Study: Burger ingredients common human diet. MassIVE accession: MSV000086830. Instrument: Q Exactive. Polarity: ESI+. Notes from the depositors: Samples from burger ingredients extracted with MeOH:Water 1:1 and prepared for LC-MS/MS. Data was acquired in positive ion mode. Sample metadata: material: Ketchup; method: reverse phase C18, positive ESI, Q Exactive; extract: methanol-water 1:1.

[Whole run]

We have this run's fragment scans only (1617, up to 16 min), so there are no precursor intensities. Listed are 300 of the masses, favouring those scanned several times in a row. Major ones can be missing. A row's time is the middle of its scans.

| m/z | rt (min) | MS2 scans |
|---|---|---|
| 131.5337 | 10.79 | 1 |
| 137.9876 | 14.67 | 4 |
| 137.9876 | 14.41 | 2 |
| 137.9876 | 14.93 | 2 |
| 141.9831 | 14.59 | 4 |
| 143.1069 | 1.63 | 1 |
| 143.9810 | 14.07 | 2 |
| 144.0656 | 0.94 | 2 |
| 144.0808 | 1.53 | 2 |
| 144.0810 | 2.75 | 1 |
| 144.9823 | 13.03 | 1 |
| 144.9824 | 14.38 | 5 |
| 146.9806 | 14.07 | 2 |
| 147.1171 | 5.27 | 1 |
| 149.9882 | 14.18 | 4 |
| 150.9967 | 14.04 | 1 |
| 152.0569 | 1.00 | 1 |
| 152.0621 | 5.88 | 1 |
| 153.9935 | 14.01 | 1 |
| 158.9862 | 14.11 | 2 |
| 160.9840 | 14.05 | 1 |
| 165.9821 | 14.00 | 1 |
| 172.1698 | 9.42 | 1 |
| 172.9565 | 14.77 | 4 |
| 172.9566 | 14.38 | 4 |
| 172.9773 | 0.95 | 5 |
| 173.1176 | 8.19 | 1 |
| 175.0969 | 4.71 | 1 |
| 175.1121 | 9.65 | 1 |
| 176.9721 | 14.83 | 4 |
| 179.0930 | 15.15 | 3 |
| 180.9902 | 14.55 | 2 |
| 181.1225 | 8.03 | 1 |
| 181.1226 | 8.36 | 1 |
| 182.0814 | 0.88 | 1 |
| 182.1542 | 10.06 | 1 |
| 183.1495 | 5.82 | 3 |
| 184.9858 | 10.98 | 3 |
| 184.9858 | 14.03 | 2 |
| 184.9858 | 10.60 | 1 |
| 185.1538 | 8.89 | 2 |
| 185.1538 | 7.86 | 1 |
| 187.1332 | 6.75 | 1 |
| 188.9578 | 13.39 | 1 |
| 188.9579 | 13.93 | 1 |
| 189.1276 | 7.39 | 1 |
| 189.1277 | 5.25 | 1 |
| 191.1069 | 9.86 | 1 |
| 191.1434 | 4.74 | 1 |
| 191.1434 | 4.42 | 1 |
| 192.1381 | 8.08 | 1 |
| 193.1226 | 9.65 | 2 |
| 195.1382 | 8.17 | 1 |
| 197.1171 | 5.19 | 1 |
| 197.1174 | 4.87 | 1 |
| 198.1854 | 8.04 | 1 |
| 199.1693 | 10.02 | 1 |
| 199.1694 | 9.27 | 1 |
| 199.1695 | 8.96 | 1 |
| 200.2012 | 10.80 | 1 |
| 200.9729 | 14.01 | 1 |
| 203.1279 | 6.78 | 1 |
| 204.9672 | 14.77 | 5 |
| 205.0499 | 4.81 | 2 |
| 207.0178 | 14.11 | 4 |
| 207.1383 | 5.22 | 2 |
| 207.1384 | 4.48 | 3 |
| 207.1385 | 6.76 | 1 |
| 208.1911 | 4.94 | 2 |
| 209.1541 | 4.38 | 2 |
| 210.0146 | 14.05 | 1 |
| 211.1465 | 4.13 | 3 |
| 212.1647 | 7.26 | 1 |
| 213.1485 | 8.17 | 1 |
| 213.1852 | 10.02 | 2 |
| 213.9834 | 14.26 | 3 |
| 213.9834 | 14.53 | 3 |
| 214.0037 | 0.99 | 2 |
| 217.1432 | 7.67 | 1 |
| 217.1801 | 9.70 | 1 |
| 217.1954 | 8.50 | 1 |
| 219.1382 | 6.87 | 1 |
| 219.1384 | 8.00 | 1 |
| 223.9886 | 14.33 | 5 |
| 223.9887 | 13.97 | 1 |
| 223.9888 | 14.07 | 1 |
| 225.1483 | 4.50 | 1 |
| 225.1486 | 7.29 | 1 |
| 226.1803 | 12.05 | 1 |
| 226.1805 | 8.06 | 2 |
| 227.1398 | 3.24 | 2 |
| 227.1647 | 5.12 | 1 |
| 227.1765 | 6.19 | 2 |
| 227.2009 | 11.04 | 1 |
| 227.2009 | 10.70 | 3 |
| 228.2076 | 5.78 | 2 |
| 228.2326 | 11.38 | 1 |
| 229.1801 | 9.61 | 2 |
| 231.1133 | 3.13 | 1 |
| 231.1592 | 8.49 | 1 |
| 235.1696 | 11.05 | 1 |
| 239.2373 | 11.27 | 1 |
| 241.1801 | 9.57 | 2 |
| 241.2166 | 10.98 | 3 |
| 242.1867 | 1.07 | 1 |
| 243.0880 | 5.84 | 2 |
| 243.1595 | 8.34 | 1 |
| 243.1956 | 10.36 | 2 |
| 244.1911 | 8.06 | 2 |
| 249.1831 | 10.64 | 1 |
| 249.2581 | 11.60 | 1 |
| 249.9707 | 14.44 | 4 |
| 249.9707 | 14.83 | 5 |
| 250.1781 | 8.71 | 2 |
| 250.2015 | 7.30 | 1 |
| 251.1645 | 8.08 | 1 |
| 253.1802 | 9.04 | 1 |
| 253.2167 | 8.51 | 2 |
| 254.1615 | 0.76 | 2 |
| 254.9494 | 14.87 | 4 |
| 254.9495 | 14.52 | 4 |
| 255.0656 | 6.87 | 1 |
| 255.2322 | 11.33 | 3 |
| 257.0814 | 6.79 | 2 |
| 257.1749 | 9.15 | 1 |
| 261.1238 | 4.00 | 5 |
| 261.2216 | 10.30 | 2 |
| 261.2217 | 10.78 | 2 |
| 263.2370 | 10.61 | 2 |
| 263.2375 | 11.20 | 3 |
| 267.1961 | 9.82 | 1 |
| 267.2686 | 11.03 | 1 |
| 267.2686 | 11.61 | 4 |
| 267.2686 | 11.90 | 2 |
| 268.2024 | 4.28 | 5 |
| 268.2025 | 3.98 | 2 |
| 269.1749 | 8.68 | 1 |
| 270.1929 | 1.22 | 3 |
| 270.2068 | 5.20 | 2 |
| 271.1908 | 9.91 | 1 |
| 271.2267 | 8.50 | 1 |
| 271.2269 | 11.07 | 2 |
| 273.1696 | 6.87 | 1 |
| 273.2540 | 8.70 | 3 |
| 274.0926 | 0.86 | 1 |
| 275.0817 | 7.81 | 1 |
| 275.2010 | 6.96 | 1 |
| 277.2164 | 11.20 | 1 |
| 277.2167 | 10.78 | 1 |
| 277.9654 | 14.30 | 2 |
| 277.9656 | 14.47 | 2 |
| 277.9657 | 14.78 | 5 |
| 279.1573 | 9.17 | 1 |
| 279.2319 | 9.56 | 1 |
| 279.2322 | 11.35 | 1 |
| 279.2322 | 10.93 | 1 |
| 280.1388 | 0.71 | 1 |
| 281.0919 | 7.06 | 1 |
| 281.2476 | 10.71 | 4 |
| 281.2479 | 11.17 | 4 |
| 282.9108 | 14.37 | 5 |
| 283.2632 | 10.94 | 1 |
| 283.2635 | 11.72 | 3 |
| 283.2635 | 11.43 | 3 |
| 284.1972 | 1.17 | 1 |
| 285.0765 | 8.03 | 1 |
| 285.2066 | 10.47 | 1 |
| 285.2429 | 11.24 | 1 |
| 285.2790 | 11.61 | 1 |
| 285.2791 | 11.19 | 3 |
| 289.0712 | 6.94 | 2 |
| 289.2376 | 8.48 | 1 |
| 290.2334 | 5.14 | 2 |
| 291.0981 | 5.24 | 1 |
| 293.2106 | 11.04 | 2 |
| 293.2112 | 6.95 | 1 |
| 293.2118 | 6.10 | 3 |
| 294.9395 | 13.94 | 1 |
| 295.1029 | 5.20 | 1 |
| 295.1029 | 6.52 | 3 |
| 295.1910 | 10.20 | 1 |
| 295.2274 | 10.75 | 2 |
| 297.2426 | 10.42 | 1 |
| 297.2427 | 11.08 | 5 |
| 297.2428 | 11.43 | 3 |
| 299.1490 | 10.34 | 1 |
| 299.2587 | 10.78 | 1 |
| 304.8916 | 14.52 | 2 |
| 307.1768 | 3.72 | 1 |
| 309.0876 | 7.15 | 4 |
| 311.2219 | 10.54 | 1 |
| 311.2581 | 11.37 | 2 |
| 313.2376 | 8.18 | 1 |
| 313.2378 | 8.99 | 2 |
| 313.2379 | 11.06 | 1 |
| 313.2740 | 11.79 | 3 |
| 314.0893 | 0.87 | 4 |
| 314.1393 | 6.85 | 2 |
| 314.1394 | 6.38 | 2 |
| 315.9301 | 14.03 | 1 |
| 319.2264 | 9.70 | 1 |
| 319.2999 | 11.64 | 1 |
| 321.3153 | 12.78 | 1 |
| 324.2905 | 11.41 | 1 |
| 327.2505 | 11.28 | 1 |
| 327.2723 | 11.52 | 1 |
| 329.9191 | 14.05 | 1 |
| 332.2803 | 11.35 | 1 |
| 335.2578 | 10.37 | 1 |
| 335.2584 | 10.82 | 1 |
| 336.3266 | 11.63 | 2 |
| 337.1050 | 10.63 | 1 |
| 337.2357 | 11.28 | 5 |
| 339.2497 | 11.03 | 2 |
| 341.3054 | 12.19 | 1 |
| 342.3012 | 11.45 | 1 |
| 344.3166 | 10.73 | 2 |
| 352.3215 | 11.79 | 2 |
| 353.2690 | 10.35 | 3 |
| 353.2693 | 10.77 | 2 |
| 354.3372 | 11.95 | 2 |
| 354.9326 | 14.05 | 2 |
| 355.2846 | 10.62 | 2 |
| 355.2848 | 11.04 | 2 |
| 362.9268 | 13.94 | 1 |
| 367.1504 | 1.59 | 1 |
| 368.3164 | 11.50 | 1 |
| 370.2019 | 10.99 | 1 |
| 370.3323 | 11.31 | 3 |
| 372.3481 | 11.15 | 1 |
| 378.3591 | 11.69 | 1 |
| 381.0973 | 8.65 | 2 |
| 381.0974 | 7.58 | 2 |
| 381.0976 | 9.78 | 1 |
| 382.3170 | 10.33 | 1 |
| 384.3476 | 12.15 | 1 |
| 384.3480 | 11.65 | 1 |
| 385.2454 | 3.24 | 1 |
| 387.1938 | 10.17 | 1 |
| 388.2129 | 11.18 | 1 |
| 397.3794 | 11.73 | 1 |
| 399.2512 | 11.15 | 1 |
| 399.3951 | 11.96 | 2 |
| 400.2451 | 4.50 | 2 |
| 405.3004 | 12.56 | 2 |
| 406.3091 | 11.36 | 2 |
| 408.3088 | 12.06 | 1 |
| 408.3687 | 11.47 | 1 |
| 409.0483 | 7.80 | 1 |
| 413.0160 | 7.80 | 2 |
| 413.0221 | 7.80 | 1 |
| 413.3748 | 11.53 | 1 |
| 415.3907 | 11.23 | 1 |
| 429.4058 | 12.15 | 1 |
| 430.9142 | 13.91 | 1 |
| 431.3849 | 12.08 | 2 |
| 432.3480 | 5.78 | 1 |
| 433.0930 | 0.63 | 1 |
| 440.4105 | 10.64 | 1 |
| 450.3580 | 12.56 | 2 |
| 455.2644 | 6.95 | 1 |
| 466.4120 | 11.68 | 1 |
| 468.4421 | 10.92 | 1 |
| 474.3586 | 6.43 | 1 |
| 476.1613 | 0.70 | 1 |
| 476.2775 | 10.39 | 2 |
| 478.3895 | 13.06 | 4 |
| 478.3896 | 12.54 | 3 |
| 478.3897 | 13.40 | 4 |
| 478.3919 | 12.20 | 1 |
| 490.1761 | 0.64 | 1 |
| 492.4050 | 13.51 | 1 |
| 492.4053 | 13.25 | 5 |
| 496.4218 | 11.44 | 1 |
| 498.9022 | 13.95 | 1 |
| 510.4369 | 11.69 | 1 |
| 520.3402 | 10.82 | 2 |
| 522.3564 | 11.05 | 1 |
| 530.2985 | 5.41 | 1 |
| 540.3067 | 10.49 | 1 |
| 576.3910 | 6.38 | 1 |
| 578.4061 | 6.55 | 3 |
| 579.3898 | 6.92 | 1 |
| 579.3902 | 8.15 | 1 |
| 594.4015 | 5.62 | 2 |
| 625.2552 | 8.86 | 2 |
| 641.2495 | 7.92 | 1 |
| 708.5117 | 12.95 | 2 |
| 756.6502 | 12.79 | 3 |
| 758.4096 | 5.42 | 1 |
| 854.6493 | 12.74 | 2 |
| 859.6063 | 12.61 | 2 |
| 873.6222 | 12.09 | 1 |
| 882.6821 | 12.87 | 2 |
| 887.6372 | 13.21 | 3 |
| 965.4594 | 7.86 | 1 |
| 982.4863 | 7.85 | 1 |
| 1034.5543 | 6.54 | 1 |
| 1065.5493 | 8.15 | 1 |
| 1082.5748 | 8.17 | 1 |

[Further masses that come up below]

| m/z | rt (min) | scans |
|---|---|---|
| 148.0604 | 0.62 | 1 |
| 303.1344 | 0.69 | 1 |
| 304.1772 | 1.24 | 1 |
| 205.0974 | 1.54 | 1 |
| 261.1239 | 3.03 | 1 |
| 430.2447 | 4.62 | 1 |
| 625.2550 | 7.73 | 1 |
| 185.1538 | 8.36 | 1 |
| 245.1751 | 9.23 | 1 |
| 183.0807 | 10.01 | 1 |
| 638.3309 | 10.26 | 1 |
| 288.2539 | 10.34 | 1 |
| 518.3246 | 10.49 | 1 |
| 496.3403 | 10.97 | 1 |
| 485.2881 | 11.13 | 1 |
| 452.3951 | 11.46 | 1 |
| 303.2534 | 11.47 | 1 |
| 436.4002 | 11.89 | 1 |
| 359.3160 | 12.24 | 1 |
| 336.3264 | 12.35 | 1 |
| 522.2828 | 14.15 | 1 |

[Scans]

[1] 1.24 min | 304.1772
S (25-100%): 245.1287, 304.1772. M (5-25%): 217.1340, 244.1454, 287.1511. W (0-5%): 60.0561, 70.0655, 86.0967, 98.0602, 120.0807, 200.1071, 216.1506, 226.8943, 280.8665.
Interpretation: [M+H]+ of C15H21N5O2; a weak lead is N=C(N)NCCCC1NC(=O)C(Cc2ccccc2)NC1=O or something close to it. Confidence 0.55.
Fragment ions:
304.1772: C15H22N5O2+ (precursor)
287.1511: C15H19N4O2+
245.1287: C14H17N2O2+
244.1454: C14H18N3O+
217.1340: C13H17N2O+
120.0807: C8H10N+
98.0602: C5H8NO+
70.0655: C4H8N+

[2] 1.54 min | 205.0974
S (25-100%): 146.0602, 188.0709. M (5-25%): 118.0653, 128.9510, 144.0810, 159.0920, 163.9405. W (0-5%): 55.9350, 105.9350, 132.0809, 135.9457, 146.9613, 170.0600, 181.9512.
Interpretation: C11H12N2O2, seen as [M+H]+. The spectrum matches Tryptophan, NC(Cc1c[nH]c2ccccc12)C(=O)O (MSI level 2). The spectrum does not separate it from O=C(O)CNCc1c[nH]c2ccccc12.
Fragment ions:
188.0709: C11H10NO2+
170.0600: C11H8NO+
159.0920: C10H11N2+
146.0602: C9H8NO+
144.0810: C10H10N+
132.0809: C9H10N+
118.0653: C8H8N+

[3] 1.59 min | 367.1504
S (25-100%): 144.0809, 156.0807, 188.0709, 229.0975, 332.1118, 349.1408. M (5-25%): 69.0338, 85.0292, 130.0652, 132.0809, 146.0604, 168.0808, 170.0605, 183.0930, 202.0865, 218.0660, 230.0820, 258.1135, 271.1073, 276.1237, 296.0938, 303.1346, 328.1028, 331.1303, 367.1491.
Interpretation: Tentative: 1-beta-D-Glucopyranosyl-L-tryptophan (C17H22N2O7, [M+H]+), NC(Cc1cn(C2OC(CO)C(O)C(O)C2O)c2ccccc12)C(=O)O, or a close isomer.
Fragment ions:
367.1491: C17H23N2O7+ (precursor)
303.1346: C16H19N2O4+
276.1237: C15H18NO4+
258.1135: C15H16NO3+
230.0820: C13H12NO3+
229.0975: C13H13N2O2+
218.0660: C8H12NO6+
202.0865: C12H12NO2+
188.0709: C11H10NO2+
170.0605: C11H8NO+
168.0808: C12H10N+
156.0807: C11H10N+
146.0604: C9H8NO+
144.0809: C10H10N+
132.0809: C9H10N+
130.0652: C9H8N+
85.0292: C4H5O2+

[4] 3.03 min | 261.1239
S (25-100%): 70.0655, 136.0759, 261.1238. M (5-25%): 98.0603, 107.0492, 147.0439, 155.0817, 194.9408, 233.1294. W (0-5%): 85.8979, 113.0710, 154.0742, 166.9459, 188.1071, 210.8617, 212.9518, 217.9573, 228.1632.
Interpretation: Level 2: cyclo(tyrosyl-prolyl) | C14H16N2O3 | [M+H]+ | O=C1C(Cc2ccc(O)cc2)N=C(O)C2CCCN12 No standard was run, so an isomer is possible.
Fragment ions:
261.1238: C14H17N2O3+ (precursor)
233.1294: C13H17N2O2+
188.1071: C12H14NO+
155.0817: C7H11N2O2+ from *C1N=C(O)C2CCCN2C1=O
147.0439: C9H7O2+
136.0759: C8H10NO+ tyrosine immonium
113.0710: C5H9N2O+
107.0492: C7H7O+ hydroxybenzyl
98.0603: C5H8NO+
70.0655: C4H8N+ pyrrolinium (proline/pyrrolidine immonium)

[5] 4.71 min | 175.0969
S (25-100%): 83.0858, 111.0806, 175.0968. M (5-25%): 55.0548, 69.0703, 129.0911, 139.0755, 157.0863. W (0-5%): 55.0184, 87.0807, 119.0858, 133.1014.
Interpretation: Level 2: Suberic acid | C8H14O4 | [M+H]+ | O=C(O)CCCCCCC(=O)O.
Fragment ions:
175.0968: C8H15O4+ (precursor)
157.0863: C8H13O3+
139.0755: C8H11O2+
129.0911: C7H13O2+
111.0806: C7H11O+
87.0807: C5H11O+
83.0858: C6H11+
69.0703: C5H9+
55.0548: C4H7+
55.0184: C3H3O+

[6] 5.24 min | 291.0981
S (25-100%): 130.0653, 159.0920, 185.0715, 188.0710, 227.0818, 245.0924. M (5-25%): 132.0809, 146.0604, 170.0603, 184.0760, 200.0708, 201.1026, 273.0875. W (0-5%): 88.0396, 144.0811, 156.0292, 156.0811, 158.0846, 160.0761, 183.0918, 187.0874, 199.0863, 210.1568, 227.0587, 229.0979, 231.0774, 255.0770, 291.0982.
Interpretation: [M+H]+ of C14H14N2O5; best candidate, uncertain: Malonyltryptophan, O=C(O)CC(=O)NC(Cc1c[nH]c2ccccc12)C(=O)O. Confidence 0.68. Class: Carboxylic acids and derivatives.
Ranked candidates for C14H14N2O5 [M+H]+:
Malonyltryptophan, O=C(O)CC(=O)NC(Cc1c[nH]c2ccccc12)C(=O)O 0.68
not listed 0.32
Fragment ions:
291.0982: C14H15N2O5+ (precursor)
273.0875: C14H13N2O4+
255.0770: C14H11N2O3+
245.0924: C13H13N2O3+
229.0979: C13H13N2O2+
227.0818: C13H11N2O2+
201.1026: C12H13N2O+
200.0708: C12H10NO2+
188.0710: C11H10NO2+
187.0874: C11H11N2O+
185.0715: C11H9N2O+
184.0760: C12H10NO+
170.0603: C11H8NO+
159.0920: C10H11N2+
146.0604: C9H8NO+
132.0809: C9H10N+
130.0653: C9H8N+

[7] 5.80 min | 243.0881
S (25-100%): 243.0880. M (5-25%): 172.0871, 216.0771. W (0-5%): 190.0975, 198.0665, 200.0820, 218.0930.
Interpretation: Level 2: lumichrome | C12H10N4O2 | [M+H]+ | Cc1cc2nc3nc(O)nc(O)c3nc2cc1C.
Fragment ions:
243.0880: C12H11N4O2+ (precursor)
216.0771: C11H10N3O2+
200.0820: C11H10N3O+
198.0665: C11H8N3O+
172.0871: C10H10N3+

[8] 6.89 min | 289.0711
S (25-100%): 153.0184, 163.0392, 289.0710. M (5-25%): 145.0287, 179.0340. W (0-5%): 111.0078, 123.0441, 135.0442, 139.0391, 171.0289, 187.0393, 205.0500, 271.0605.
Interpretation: [M+H]+ of C15H12O6; probably Eriodictyol, O=C1CC(c2ccc(O)c(O)c2)Oc2cc(O)cc(O)c21 or a near isomer. Confidence 0.89. Class: Linear 1,3-diarylpropanoids.
Ranked candidates for C15H12O6 [M+H]+:
Eriodictyol, O=C1CC(c2ccc(O)c(O)c2)Oc2cc(O)cc(O)c21 0.47
2',3,4,4',6'-pentahydroxychalcone, O=C(C=Cc1ccc(O)c(O)c1)c1c(O)cc(O)cc1O 0.22
not listed 0.31
Fragment ions:
289.0710: C15H13O6+ (precursor)
187.0393: C11H7O3+
179.0340: C9H7O4+
171.0289: C7H7O5+
163.0392: C9H7O3+
153.0184: C7H5O4+
145.0287: C9H5O2+
135.0442: C8H7O2+

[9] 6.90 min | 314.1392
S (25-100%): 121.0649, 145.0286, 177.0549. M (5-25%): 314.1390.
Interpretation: C18H19NO4, seen as [M+H]+. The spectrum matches feruloyltyramine, C(=Cc1ccc(O)c(OC)c1)C(=O)NCCc1ccc(O)cc1 (MSI level 2).
Fragment ions:
314.1390: C18H20NO4+ (precursor)
177.0549: C10H9O3+ feruloyl acylium
145.0286: C9H5O2+
121.0649: C8H9O+ from *CCc1ccc(O)cc1

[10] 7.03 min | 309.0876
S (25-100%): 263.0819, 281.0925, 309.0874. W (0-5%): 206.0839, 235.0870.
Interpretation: Likely Flazin, O=C(O)c1cc2c([nH]c3ccccc32)c(-c2ccc(CO)o2)n1 (C17H12N2O4, [M+H]+). Confidence 0.76.
Ranked candidates for C17H12N2O4 [M+H]+:
Flazin, O=C(O)c1cc2c([nH]c3ccccc32)c(-c2ccc(CO)o2)n1 0.76
not listed 0.24
Fragment ions:
309.0874: C17H13N2O4+ (precursor)
281.0925: C16H13N2O3+
263.0819: C16H11N2O2+

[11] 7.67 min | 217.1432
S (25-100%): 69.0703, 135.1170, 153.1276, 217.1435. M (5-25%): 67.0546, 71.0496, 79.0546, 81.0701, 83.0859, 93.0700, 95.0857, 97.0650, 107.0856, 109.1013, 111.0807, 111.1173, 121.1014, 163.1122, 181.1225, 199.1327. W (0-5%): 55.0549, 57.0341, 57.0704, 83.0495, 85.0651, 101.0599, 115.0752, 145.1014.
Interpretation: Likely Undecanedioic acid, O=C(O)CCCCCCCCCC(=O)O (C11H20O4, [M+H]+). Confidence 0.86.
Ranked candidates for C11H20O4 [M+H]+:
Undecanedioic acid, O=C(O)CCCCCCCCCC(=O)O 0.86
not listed 0.14
Fragment ions:
217.1435: C11H21O4+ (precursor)
199.1327: C11H19O3+
181.1225: C11H17O2+
163.1122: C11H15O+
153.1276: C10H17O+
145.1014: C11H13+
135.1170: C10H15+
121.1014: C9H13+
111.1173: C8H15+
111.0807: C7H11O+
109.1013: C8H13+
107.0856: C8H11+
97.0650: C6H9O+
95.0857: C7H11+
93.0700: C7H9+
83.0859: C6H11+
81.0701: C6H9+
79.0546: C6H7+
71.0496: C4H7O+
69.0703: C5H9+
67.0546: C5H7+

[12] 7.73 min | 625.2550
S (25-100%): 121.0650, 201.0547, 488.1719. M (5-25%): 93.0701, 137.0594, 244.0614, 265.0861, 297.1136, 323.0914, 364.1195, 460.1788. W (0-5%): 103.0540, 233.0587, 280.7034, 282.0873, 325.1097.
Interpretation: [M+H]+ of C36H36N2O8; a weak lead is Cannabisin D, COc1cc(C2c3cc(O)c(OC)cc3C=C(C(=O)NCCc3ccc(O)cc3)C2C(=O)NCCc2ccc(O)cc2)ccc1O or something close to it. Confidence 0.51.
Ranked candidates for C36H36N2O8 [M+H]+:
Cannabisin D, COc1cc(C2c3cc(O)c(OC)cc3C=C(C(=O)NCCc3ccc(O)cc3)C2C(=O)NCCc2ccc(O)cc2)ccc1O 0.32
COc1cc(C2c3cc(O)c(OC)cc3C(=CC(=O)NCCc3ccc(O)cc3)C2C(=O)NCCc2ccc(O)cc2)ccc1O 0.08
Grossamide or its isomer, COc1cc(C2Oc3c(OC)cc(C=CC(=O)NCCc4ccc(O)cc4)cc3C2C(=O)NCCc2ccc(O)cc2)ccc1O 0.06
Heliotropamide, COc1cc(C=C2C(=O)N(CCc3ccc(O)cc3)C(c3ccc(O)c(OC)c3)C2C(=O)NCCc2ccc(O)cc2)ccc1O 0.03
COc1cc(C=C(C(=O)NCCc2ccc(O)cc2)C(=Cc2ccc(O)c(OC)c2)C(=O)NCCc2ccc(O)cc2)ccc1O 0.03
not listed 0.48
Fragment ions:
488.1719: C28H26NO7+
364.1195: C21H18NO5+
323.0914: C19H15O5+
297.1136: C18H17O4+
265.0861: C17H13O3+
244.0614: C13H10NO4+
201.0547: C12H9O3+
137.0594: C8H9O2+
121.0650: C8H9O+
103.0540: C8H7+
93.0701: C7H9+

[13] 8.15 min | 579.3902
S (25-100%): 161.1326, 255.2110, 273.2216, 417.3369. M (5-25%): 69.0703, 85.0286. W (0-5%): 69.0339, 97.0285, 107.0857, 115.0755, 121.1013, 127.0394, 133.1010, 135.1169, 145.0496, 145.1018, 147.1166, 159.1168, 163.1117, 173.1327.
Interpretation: Level 3: C33H54O8 | [M+H]+ | Timosaponin a1 or isomer | CC1CCC2(OC1)OC1CC3C4CCC5CC(OC6OC(CO)C(O)C(O)C6O)CCC5(C)C4CCC3(C)C1C2C.
Fragment ions:
273.2216: C19H29O+
255.2110: C19H27+
173.1327: C13H17+
161.1326: C12H17+
159.1168: C12H15+
147.1166: C11H15+
145.1018: C11H13+
145.0496: C6H9O4+
133.1010: C10H13+
127.0394: C6H7O3+
121.1013: C9H13+
115.0755: C6H11O2+
107.0857: C8H11+
97.0285: C5H5O2+
85.0286: C4H5O2+
69.0703: C5H9+

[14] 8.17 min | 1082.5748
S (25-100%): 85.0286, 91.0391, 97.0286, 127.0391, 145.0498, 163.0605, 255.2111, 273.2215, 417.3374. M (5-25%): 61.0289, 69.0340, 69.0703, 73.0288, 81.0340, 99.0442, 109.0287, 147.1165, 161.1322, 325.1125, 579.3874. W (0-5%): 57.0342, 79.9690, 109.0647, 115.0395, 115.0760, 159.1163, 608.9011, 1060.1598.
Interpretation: [M+NH4]+ of C51H84O23; a weak lead is CC1CCC2(OC1)OC1CC3C4CCC5CC(OC6OC(CO)C(OC7OC(COC8OC(CO)C(O)C(O)C8O)C(O)C(O)C7OC7OC(CO)C(O)C(O)C7O)C(O)C6O)CCC5(C)C4CCC3(C)C1C2C or something close to it. Confidence 0.53.
Fragment ions:
417.3374: C27H45O3+
325.1125: C12H21O10+
273.2215: C19H29O+
255.2111: C19H27+
163.0605: C6H11O5+
161.1322: C12H17+
159.1163: C12H15+
147.1165: C11H15+
145.0498: C6H9O4+
127.0391: C6H7O3+
115.0760: C6H11O2+
115.0395: C5H7O3+
109.0287: C6H5O2+
99.0442: C5H7O2+
97.0286: C5H5O2+
91.0391: C3H7O3+
85.0286: C4H5O2+
81.0340: C5H5O+
73.0288: C3H5O2+
69.0703: C5H9+
69.0340: C4H5O+
61.0289: C2H5O2+

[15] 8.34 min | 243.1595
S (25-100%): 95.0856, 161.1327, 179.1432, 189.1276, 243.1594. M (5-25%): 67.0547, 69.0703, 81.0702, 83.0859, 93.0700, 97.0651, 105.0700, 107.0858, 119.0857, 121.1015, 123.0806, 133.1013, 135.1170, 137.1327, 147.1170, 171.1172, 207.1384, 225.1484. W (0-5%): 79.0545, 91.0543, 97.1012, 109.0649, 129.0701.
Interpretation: A weak lead: FA 13:2;O2, C13H22O4, [M+H]+. Confidence 0.51.
Fragment ions:
243.1594: C13H23O4+ (precursor)
225.1484: C13H21O3+
207.1384: C13H19O2+
189.1276: C13H17O+
179.1432: C12H19O+
171.1172: C13H15+
161.1327: C12H17+
147.1170: C11H15+
137.1327: C10H17+
135.1170: C10H15+
133.1013: C10H13+
129.0701: C10H9+
123.0806: C8H11O+
121.1015: C9H13+
119.0857: C9H11+
109.0649: C7H9O+
107.0858: C8H11+
105.0700: C8H9+
97.1012: C7H13+
97.0651: C6H9O+
95.0856: C7H11+
93.0700: C7H9+
91.0543: C7H7+
83.0859: C6H11+
81.0702: C6H9+
79.0545: C6H7+
69.0703: C5H9+
67.0547: C5H7+

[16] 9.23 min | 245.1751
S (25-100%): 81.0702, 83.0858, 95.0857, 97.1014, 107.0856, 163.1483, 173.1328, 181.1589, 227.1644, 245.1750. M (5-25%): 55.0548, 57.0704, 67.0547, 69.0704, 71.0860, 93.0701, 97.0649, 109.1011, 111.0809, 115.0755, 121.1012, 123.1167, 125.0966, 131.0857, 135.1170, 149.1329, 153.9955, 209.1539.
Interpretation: Level 2: Brassylic acid | C13H24O4 | [M+H]+ | O=C(O)CCCCCCCCCCCC(=O)O Chain, branch and double-bond positions are not determined.
Fragment ions:
245.1750: C13H25O4+ (precursor)
227.1644: C13H23O3+
209.1539: C13H21O2+
181.1589: C12H21O+
173.1328: C13H17+
163.1483: C12H19+
149.1329: C11H17+
135.1170: C10H15+
131.0857: C10H11+
125.0966: C8H13O+
123.1167: C9H15+
121.1012: C9H13+
115.0755: C6H11O2+
111.0809: C7H11O+
109.1011: C8H13+
107.0856: C8H11+
97.1014: C7H13+
97.0649: C6H9O+
95.0857: C7H11+
93.0701: C7H9+
83.0858: C6H11+
81.0702: C6H9+
71.0860: C5H11+
69.0704: C5H9+
67.0547: C5H7+
57.0704: C4H9+
55.0548: C4H7+

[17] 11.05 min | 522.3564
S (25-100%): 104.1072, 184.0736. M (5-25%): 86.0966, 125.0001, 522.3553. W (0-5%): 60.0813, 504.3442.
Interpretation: Fragments are those of a lysophosphatidylcholine. Mass fits LPC 18:1, C26H52NO7P, as [M+H]+.
Fragment ions:
522.3553: C26H53NO7P+ (precursor)
504.3442: C26H51NO6P+
184.0736: C5H15NO4P+
125.0001: C2H6O4P+
104.1072: C5H14NO+
86.0966: C5H12N+
60.0813: C3H10N+

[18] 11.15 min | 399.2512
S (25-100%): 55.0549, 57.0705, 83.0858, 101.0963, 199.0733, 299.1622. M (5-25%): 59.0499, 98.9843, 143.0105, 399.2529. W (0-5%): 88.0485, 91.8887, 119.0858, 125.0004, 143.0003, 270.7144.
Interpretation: C18H39O7P, seen as [M+H]+; assigned to Tri(butoxyethyl)phosphate, CCCCOCCOP(=O)(OCCOCCCC)OCCOCCCC. Confidence 0.97. Class: Organic phosphoric acids and derivatives.
Ranked candidates for C18H39O7P [M+H]+:
Tri(butoxyethyl)phosphate, CCCCOCCOP(=O)(OCCOCCCC)OCCOCCCC 0.97
not listed 0.03
Fragment ions:
399.2529: C18H40O7P+ (precursor)
299.1622: C12H28O6P+ from *OP(=O)(OCCOCCCC)OCCOCCCC
199.0733: C6H16O5P+
143.0105: C2H8O5P+
125.0004: C2H6O4P+
101.0963: C6H13O+ from *CCOCCCC
98.9843: H4O4P+
83.0858: C6H11+
59.0499: C3H7O+
57.0705: C4H9+ from *CCCC
55.0549: C4H7+

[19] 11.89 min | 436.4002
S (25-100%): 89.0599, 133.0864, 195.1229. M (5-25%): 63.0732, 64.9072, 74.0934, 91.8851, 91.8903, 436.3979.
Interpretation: [M+NH4]+ of C24H50O5; a weak lead is 2-[2-[2-(2-hexadecoxyethoxy)ethoxy]ethoxy]ethanol, CCCCCCCCCCCCCCCCOCCOCCOCCOCCO or something close to it. Confidence 0.51.
Fragment ions:
436.3979: C24H54NO5+ (precursor)
195.1229: C8H19O5+

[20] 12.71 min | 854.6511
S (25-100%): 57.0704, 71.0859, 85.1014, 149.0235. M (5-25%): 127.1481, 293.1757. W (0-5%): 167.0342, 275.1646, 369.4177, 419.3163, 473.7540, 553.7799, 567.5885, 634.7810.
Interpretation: [2M+NH4]+ of C26H42O4; a weak lead is Diisononyl phthalate, CC(C)CCCCCCOC(=O)c1ccccc1C(=O)OCCCCCCC(C)C or something close to it. Confidence 0.53. Class: Benzene and substituted derivatives. Another ion of the same compound would help confirm this.
Fragment ions:
419.3163: C26H43O4+
293.1757: C17H25O4+
149.0235: C8H5O3+
127.1481: C9H19+
85.1014: C6H13+
71.0859: C5H11+
57.0704: C4H9+

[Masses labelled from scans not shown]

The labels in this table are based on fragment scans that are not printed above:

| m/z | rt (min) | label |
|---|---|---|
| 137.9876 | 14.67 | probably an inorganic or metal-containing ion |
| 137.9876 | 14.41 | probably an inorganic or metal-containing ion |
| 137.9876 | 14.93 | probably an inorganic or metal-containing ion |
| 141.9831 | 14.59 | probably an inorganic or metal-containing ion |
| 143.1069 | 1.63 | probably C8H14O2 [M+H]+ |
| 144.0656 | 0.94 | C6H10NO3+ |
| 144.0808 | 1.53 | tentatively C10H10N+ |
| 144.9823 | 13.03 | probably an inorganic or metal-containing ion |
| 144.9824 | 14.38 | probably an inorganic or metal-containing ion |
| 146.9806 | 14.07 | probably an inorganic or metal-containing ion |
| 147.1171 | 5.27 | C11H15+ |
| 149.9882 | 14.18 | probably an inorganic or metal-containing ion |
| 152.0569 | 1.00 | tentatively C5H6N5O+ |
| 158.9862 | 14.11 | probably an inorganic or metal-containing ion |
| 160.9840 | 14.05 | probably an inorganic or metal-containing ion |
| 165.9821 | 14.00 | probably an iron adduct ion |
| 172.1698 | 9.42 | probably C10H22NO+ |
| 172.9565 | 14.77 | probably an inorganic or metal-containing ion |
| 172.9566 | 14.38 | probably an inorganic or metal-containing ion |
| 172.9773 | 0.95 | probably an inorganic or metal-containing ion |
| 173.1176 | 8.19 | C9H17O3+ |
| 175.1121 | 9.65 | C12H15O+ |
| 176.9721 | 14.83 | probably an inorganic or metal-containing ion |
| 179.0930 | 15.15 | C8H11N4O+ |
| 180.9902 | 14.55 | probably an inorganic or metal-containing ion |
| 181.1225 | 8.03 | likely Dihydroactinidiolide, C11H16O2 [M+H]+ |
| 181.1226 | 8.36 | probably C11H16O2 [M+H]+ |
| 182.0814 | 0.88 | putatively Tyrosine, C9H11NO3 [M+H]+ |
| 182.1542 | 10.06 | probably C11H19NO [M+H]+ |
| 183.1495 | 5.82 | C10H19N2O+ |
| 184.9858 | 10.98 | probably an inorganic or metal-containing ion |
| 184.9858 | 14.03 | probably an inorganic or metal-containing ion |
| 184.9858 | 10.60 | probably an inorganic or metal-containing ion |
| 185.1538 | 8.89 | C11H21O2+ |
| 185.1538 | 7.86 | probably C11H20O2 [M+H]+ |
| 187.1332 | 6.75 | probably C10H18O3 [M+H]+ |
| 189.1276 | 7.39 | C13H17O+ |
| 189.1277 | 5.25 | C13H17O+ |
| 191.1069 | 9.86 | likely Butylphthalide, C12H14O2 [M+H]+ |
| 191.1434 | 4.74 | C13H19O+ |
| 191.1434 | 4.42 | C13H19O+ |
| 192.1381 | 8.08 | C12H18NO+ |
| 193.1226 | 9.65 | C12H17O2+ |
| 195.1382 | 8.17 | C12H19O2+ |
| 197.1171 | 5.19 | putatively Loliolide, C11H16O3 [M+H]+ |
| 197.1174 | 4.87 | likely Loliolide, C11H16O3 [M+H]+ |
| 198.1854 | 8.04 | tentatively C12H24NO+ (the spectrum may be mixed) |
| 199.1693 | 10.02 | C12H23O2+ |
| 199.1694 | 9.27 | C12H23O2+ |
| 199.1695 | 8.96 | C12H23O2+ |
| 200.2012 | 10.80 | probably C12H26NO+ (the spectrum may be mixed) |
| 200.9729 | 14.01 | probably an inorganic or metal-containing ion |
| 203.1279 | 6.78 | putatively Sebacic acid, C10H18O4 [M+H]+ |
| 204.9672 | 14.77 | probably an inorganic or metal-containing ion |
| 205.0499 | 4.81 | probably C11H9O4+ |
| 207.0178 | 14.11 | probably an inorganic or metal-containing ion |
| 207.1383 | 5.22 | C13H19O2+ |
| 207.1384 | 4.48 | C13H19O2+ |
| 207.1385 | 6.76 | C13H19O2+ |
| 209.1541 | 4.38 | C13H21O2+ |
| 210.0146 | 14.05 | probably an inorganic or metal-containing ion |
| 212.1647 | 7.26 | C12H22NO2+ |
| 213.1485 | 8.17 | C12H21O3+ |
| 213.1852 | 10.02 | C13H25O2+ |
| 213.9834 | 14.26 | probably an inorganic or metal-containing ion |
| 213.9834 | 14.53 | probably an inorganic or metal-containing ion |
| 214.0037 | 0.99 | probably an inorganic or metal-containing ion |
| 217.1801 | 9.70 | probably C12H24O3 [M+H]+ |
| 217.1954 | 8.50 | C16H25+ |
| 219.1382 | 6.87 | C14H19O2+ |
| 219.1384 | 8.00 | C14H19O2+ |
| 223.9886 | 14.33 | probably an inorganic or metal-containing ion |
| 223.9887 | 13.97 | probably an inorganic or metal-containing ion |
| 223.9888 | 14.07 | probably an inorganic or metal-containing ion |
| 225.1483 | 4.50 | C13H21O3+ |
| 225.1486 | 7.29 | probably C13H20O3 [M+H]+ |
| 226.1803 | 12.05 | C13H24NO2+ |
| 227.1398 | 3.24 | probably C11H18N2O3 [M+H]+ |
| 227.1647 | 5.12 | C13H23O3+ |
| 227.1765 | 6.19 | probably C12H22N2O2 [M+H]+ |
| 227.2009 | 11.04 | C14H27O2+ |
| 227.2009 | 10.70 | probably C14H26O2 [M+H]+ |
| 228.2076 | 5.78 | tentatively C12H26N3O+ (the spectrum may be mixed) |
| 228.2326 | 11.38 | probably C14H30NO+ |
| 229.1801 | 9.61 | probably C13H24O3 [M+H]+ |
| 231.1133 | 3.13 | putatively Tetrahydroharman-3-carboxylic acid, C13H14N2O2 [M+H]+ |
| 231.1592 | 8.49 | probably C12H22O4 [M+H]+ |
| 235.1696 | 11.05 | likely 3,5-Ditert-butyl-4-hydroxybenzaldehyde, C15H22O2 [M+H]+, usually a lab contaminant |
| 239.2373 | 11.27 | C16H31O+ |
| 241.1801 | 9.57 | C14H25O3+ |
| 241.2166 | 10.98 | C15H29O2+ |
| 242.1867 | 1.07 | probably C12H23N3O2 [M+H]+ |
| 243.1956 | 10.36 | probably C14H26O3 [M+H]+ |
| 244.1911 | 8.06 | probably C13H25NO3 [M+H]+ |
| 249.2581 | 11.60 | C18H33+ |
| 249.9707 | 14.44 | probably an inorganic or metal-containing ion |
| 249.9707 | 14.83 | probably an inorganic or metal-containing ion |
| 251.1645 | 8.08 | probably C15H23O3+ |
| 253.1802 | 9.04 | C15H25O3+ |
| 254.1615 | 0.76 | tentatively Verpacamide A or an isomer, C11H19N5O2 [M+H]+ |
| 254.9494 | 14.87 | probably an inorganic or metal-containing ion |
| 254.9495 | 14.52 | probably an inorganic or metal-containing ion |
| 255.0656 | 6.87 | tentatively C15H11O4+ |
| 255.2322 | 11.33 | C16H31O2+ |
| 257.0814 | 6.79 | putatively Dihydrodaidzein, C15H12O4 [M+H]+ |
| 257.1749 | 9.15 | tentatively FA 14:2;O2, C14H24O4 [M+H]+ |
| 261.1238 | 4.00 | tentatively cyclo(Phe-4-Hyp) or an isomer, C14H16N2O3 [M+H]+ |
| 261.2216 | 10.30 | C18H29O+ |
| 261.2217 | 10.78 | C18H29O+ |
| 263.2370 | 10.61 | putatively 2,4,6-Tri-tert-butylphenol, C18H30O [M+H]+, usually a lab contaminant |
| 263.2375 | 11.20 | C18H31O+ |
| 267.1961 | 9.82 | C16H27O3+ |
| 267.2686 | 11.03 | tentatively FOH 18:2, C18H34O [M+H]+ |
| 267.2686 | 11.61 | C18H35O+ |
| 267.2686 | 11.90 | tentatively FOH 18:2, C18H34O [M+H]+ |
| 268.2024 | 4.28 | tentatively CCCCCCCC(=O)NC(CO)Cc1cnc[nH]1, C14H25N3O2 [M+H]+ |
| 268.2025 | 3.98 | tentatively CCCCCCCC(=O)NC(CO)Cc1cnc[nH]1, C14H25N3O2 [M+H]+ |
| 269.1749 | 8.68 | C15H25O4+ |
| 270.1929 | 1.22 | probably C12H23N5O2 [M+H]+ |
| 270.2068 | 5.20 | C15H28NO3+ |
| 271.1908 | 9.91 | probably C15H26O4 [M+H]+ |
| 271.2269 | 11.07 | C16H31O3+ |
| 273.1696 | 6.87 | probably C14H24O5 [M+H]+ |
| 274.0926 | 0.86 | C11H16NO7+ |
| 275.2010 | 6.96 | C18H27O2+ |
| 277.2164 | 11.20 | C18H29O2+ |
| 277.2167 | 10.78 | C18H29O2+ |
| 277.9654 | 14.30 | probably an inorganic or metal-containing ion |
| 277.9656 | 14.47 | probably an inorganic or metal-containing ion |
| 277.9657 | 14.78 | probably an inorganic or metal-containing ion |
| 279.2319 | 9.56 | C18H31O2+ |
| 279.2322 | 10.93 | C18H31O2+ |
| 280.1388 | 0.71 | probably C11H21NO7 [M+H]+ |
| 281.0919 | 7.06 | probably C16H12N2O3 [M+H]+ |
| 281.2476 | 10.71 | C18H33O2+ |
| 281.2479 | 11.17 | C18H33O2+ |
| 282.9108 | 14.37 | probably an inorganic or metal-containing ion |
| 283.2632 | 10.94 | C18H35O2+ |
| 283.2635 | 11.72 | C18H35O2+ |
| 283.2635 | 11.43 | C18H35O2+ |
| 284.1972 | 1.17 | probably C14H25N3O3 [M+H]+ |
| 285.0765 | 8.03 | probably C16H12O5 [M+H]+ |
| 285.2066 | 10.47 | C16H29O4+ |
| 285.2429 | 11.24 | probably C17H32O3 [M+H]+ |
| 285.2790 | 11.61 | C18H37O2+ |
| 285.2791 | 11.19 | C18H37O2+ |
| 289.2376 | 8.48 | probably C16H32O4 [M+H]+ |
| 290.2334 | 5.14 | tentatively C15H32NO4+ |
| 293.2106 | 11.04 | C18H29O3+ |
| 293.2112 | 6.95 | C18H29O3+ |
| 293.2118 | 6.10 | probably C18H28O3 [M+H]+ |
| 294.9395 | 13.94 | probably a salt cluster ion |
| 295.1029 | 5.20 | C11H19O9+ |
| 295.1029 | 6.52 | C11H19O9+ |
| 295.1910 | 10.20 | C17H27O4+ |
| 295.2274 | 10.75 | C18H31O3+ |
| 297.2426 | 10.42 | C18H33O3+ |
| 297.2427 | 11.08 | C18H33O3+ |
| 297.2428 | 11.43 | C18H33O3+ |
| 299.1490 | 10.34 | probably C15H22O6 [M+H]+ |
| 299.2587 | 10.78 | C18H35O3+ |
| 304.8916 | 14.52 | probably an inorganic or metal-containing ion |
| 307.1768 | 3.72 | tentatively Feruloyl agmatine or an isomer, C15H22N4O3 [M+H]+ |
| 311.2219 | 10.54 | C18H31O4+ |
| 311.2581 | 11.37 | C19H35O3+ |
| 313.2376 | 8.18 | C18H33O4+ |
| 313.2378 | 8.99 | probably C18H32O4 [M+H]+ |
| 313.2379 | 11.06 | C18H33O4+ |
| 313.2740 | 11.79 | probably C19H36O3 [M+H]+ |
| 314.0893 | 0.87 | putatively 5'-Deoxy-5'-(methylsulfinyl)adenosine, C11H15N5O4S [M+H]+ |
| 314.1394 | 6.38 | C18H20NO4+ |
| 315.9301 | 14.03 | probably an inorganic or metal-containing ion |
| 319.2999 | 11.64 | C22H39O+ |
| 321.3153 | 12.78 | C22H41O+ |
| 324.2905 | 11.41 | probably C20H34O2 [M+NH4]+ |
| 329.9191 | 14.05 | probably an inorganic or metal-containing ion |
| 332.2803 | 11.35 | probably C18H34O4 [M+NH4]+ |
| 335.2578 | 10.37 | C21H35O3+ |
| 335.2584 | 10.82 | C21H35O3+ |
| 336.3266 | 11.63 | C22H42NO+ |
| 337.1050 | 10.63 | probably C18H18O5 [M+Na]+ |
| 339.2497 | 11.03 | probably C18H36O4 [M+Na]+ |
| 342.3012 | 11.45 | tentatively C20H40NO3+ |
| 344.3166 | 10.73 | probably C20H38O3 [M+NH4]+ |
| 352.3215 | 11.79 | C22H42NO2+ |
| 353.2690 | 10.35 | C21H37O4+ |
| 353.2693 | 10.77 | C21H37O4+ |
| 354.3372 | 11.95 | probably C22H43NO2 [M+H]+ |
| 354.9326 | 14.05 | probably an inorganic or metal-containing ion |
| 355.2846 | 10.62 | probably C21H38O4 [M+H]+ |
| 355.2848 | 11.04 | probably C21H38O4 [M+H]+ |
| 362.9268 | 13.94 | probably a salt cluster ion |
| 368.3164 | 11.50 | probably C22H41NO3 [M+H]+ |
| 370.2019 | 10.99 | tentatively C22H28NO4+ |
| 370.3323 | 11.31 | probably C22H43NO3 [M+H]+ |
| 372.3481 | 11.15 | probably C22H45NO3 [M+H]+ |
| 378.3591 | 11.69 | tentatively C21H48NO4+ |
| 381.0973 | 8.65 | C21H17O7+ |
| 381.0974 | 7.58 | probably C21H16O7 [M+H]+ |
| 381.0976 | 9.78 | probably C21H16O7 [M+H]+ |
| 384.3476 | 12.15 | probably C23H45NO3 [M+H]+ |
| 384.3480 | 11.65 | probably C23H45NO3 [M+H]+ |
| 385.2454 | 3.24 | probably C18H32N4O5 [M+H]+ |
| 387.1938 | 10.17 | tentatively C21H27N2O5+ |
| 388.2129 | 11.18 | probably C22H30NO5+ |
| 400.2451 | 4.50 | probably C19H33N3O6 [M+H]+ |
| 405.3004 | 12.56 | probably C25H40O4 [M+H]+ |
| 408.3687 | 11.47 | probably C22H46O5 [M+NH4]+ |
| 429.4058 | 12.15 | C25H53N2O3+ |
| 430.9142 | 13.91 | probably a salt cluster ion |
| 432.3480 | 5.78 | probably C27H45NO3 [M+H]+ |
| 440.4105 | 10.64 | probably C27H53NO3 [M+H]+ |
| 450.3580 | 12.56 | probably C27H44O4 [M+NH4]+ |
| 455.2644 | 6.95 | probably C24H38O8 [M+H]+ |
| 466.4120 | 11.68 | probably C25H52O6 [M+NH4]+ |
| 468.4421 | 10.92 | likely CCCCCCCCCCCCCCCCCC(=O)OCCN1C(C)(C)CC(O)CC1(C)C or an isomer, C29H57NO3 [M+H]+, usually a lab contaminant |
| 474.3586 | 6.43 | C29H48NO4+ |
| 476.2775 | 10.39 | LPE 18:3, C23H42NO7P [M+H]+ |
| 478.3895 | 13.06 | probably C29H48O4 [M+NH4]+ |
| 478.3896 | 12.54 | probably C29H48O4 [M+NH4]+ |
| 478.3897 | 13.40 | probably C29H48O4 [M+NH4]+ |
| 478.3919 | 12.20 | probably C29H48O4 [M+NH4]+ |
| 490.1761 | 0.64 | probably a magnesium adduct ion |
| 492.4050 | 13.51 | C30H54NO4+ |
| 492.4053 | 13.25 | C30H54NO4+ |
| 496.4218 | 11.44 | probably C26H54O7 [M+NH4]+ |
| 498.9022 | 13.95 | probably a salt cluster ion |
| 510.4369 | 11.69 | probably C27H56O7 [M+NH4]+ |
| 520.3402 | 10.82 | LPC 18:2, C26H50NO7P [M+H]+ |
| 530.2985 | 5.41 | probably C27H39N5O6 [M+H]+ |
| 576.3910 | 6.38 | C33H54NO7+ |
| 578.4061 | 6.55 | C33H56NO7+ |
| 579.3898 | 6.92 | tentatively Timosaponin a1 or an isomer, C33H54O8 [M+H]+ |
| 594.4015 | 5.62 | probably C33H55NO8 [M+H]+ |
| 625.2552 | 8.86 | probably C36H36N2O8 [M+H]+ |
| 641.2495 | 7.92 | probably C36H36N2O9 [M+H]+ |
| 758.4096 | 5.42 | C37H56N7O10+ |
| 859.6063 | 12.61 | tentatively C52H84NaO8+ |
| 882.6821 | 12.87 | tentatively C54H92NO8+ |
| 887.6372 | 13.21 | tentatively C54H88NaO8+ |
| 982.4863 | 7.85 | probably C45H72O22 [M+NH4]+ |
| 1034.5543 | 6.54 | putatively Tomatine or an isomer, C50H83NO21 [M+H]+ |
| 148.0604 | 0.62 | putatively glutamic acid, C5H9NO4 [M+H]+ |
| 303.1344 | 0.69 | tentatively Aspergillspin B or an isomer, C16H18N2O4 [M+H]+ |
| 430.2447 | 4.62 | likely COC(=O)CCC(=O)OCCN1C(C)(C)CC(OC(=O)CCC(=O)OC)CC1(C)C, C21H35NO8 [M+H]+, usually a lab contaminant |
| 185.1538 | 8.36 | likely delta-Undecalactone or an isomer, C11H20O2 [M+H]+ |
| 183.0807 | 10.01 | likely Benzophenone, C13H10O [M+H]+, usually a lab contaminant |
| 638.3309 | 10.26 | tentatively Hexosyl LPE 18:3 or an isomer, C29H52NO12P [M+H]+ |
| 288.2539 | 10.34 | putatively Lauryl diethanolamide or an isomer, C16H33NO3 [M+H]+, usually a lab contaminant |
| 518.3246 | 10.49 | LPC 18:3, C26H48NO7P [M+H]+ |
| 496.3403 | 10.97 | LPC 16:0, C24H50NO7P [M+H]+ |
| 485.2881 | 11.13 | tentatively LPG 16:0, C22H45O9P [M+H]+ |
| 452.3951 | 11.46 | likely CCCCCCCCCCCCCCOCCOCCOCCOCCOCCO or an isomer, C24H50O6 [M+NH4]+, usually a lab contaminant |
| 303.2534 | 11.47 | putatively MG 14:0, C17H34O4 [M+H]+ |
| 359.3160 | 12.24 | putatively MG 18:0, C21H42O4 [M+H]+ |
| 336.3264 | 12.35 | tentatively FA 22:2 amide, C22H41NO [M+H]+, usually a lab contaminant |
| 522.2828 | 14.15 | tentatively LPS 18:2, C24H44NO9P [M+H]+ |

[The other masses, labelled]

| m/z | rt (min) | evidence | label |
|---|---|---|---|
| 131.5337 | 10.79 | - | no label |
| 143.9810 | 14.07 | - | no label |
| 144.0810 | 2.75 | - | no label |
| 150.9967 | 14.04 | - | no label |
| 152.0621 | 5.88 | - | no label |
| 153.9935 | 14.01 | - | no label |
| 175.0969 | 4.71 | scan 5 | putatively Suberic acid, C8H14O4 [M+H]+ |
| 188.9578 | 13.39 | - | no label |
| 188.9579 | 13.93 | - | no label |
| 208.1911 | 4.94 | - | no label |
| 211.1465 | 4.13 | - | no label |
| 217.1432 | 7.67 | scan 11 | likely Undecanedioic acid, C11H20O4 [M+H]+ |
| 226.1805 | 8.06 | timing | probably [M+H-H2O]+ of the molecule that gives 244.1911 (C13H25NO3) |
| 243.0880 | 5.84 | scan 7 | putatively lumichrome, C12H10N4O2 [M+H]+ |
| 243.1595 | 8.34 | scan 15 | tentatively FA 13:2;O2, C13H22O4 [M+H]+ |
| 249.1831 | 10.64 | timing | probably [M+Na]+ of the molecule that gives 227.2009 (C14H26O2) |
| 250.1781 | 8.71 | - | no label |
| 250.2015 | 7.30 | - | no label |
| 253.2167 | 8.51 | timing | probably [M+H-2H2O]+ of the molecule that gives 289.2376 (C16H32O4) |
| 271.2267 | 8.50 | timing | probably [M+H-H2O]+ of the molecule that gives 289.2376 (C16H32O4) |
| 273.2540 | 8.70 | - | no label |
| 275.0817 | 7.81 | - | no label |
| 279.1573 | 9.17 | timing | probably [M+Na]+ of the molecule that gives 257.1749 (tentatively FA 14:2;O2) |
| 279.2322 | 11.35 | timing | probably [M+H-2H2O]+ of the molecule that gives 332.2803 (C18H34O4) |
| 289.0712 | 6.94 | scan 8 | likely Eriodictyol or an isomer, C15H12O6 [M+H]+ |
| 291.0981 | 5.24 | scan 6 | tentatively Malonyltryptophan, C14H14N2O5 [M+H]+ |
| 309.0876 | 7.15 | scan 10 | likely Flazin, C17H12N2O4 [M+H]+ |
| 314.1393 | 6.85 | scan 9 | putatively feruloyltyramine, C18H19NO4 [M+H]+ |
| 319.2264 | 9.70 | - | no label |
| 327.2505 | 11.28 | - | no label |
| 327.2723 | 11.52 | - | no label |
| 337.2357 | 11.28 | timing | probably [M+Na]+ of the molecule that gives 332.2803 (C18H34O4) |
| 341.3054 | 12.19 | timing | probably [M+H-H2O]+ of the molecule that gives 359.3160 (putatively MG 18:0) |
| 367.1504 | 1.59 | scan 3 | tentatively 1-beta-D-Glucopyranosyl-L-tryptophan or an isomer, C17H22N2O7 [M+H]+ |
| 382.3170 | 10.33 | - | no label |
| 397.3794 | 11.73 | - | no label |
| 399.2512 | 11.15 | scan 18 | Tri(butoxyethyl)phosphate, C18H39O7P [M+H]+, usually a lab contaminant |
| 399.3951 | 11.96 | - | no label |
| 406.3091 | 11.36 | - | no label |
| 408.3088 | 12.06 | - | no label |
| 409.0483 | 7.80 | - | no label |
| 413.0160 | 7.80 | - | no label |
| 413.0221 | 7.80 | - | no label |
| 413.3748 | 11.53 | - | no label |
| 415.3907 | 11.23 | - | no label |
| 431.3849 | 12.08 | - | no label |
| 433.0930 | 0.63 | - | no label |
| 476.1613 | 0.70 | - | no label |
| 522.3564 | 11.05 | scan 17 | LPC 18:1, C26H52NO7P [M+H]+ |
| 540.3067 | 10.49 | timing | probably [M+Na]+ of the molecule that gives 518.3246 (LPC 18:3) |
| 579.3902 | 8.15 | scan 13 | tentatively Timosaponin a1 or an isomer, C33H54O8 [M+H]+ |
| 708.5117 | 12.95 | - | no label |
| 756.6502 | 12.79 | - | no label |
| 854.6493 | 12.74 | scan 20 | tentatively Diisononyl phthalate or an isomer, C26H42O4 [2M+NH4]+, usually a lab contaminant |
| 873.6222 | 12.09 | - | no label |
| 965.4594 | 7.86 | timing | probably [M+H]+ of the molecule that gives 982.4863 (C45H72O22) |
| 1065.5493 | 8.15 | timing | probably [M+H]+ of the molecule that gives 1082.5748 (C51H84O23) |
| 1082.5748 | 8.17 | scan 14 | tentatively CC1CCC2(OC1)OC1CC3C4CCC5CC(OC6OC(CO)C(OC7OC(COC8OC(CO)C(O)C(O)C8O)C(O)C(O)C7OC7OC(CO)C(O)C(O)C7O)C(O)C6O)CCC5(C)C4CCC3(C)C1C2C or an isomer, C51H84O23 [M+NH4]+ |
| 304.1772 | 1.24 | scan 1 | tentatively N=C(N)NCCCC1NC(=O)C(Cc2ccccc2)NC1=O or an isomer, C15H21N5O2 [M+H]+ |
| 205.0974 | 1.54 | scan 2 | putatively Tryptophan or an isomer, C11H12N2O2 [M+H]+ |
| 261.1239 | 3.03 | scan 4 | putatively cyclo(tyrosyl-prolyl), C14H16N2O3 [M+H]+ |
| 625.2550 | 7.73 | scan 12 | tentatively Cannabisin D or an isomer, C36H36N2O8 [M+H]+ |
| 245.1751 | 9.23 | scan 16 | putatively Brassylic acid or an isomer, C13H24O4 [M+H]+, usually a lab contaminant |
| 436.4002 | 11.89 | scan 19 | tentatively 2-[2-[2-(2-hexadecoxyethoxy)ethoxy]ethoxy]ethanol or an isomer, C24H50O5 [M+NH4]+, usually a lab contaminant |

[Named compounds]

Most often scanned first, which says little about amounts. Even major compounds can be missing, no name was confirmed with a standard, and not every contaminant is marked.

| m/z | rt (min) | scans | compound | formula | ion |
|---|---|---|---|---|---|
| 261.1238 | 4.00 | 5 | tentatively cyclo(Phe-4-Hyp) or an isomer | C14H16N2O3 | [M+H]+ |
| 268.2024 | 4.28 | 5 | tentatively CCCCCCCC(=O)NC(CO)Cc1cnc[nH]1 | C14H25N3O2 | [M+H]+ |
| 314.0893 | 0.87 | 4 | putatively 5'-Deoxy-5'-(methylsulfinyl)adenosine | C11H15N5O4S | [M+H]+ |
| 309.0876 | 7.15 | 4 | likely Flazin | C17H12N2O4 | [M+H]+ |
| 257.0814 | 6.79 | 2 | putatively Dihydrodaidzein | C15H12O4 | [M+H]+ |
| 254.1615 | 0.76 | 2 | tentatively Verpacamide A or an isomer | C11H19N5O2 | [M+H]+ |
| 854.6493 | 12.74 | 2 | tentatively Diisononyl phthalate or an isomer, usually a lab contaminant | C26H42O4 | [2M+NH4]+ |
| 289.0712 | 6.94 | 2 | likely Eriodictyol or an isomer | C15H12O6 | [M+H]+ |
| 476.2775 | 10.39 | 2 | LPE 18:3 | C23H42NO7P | [M+H]+ |
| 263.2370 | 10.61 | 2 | putatively 2,4,6-Tri-tert-butylphenol, usually a lab contaminant | C18H30O | [M+H]+ |
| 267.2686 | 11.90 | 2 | tentatively FOH 18:2 | C18H34O | [M+H]+ |
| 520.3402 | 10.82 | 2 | LPC 18:2 | C26H50NO7P | [M+H]+ |
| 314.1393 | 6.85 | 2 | putatively feruloyltyramine | C18H19NO4 | [M+H]+ |
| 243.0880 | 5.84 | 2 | putatively lumichrome | C12H10N4O2 | [M+H]+ |
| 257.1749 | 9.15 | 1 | tentatively FA 14:2;O2 | C14H24O4 | [M+H]+ |
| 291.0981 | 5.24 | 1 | tentatively Malonyltryptophan | C14H14N2O5 | [M+H]+ |
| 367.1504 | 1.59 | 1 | tentatively 1-beta-D-Glucopyranosyl-L-tryptophan or an isomer | C17H22N2O7 | [M+H]+ |
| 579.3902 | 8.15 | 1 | tentatively Timosaponin a1 or an isomer | C33H54O8 | [M+H]+ |
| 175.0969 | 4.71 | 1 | putatively Suberic acid | C8H14O4 | [M+H]+ |
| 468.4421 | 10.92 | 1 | likely CCCCCCCCCCCCCCCCCC(=O)OCCN1C(C)(C)CC(O)CC1(C)C or an isomer, usually a lab contaminant | C29H57NO3 | [M+H]+ |
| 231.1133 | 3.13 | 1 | putatively Tetrahydroharman-3-carboxylic acid | C13H14N2O2 | [M+H]+ |
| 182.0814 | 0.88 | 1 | putatively Tyrosine | C9H11NO3 | [M+H]+ |
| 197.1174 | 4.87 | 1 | likely Loliolide | C11H16O3 | [M+H]+ |
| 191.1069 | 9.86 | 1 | likely Butylphthalide | C12H14O2 | [M+H]+ |
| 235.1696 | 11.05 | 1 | likely 3,5-Ditert-butyl-4-hydroxybenzaldehyde, usually a lab contaminant | C15H22O2 | [M+H]+ |
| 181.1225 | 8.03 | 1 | likely Dihydroactinidiolide | C11H16O2 | [M+H]+ |
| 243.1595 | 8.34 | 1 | tentatively FA 13:2;O2 | C13H22O4 | [M+H]+ |
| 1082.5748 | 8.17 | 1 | tentatively CC1CCC2(OC1)OC1CC3C4CCC5CC(OC6OC(CO)C(OC7OC(COC8OC(CO)C(O)C(O)C8O)C(O)C(O)C7OC7OC(CO)C(O)C(O)C7O)C(O)C6O)CCC5(C)C4CCC3(C)C1C2C or an isomer | C51H84O23 | [M+NH4]+ |
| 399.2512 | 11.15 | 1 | Tri(butoxyethyl)phosphate, usually a lab contaminant | C18H39O7P | [M+H]+ |
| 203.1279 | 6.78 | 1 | putatively Sebacic acid | C10H18O4 | [M+H]+ |
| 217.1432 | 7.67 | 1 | likely Undecanedioic acid | C11H20O4 | [M+H]+ |
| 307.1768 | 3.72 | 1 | tentatively Feruloyl agmatine or an isomer | C15H22N4O3 | [M+H]+ |
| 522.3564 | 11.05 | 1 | LPC 18:1 | C26H52NO7P | [M+H]+ |
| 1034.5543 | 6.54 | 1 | putatively Tomatine or an isomer | C50H83NO21 | [M+H]+ |
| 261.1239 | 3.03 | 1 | putatively cyclo(tyrosyl-prolyl) | C14H16N2O3 | [M+H]+ |
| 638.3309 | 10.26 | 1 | tentatively Hexosyl LPE 18:3 or an isomer | C29H52NO12P | [M+H]+ |
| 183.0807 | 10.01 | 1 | likely Benzophenone, usually a lab contaminant | C13H10O | [M+H]+ |
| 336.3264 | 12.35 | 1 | tentatively FA 22:2 amide, usually a lab contaminant | C22H41NO | [M+H]+ |
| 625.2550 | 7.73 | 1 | tentatively Cannabisin D or an isomer | C36H36N2O8 | [M+H]+ |
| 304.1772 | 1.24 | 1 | tentatively N=C(N)NCCCC1NC(=O)C(Cc2ccccc2)NC1=O or an isomer | C15H21N5O2 | [M+H]+ |
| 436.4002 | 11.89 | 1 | tentatively 2-[2-[2-(2-hexadecoxyethoxy)ethoxy]ethoxy]ethanol or an isomer, usually a lab contaminant | C24H50O5 | [M+NH4]+ |
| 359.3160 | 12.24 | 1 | putatively MG 18:0 | C21H42O4 | [M+H]+ |
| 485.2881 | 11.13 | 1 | tentatively LPG 16:0 | C22H45O9P | [M+H]+ |
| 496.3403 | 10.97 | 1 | LPC 16:0 | C24H50NO7P | [M+H]+ |
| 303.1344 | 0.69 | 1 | tentatively Aspergillspin B or an isomer | C16H18N2O4 | [M+H]+ |
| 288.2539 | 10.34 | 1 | putatively Lauryl diethanolamide or an isomer, usually a lab contaminant | C16H33NO3 | [M+H]+ |
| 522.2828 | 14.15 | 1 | tentatively LPS 18:2 | C24H44NO9P | [M+H]+ |
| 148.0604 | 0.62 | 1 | putatively glutamic acid | C5H9NO4 | [M+H]+ |
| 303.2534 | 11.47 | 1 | putatively MG 14:0 | C17H34O4 | [M+H]+ |
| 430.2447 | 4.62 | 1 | likely COC(=O)CCC(=O)OCCN1C(C)(C)CC(OC(=O)CCC(=O)OC)CC1(C)C, usually a lab contaminant | C21H35NO8 | [M+H]+ |
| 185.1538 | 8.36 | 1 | likely delta-Undecalactone or an isomer | C11H20O2 | [M+H]+ |
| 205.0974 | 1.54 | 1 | putatively Tryptophan or an isomer | C11H12N2O2 | [M+H]+ |
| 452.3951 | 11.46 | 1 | likely CCCCCCCCCCCCCCOCCOCCOCCOCCOCCO or an isomer, usually a lab contaminant | C24H50O6 | [M+NH4]+ |
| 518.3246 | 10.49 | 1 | LPC 18:3 | C26H48NO7P | [M+H]+ |
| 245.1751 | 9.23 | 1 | putatively Brassylic acid or an isomer, usually a lab contaminant | C13H24O4 | [M+H]+ |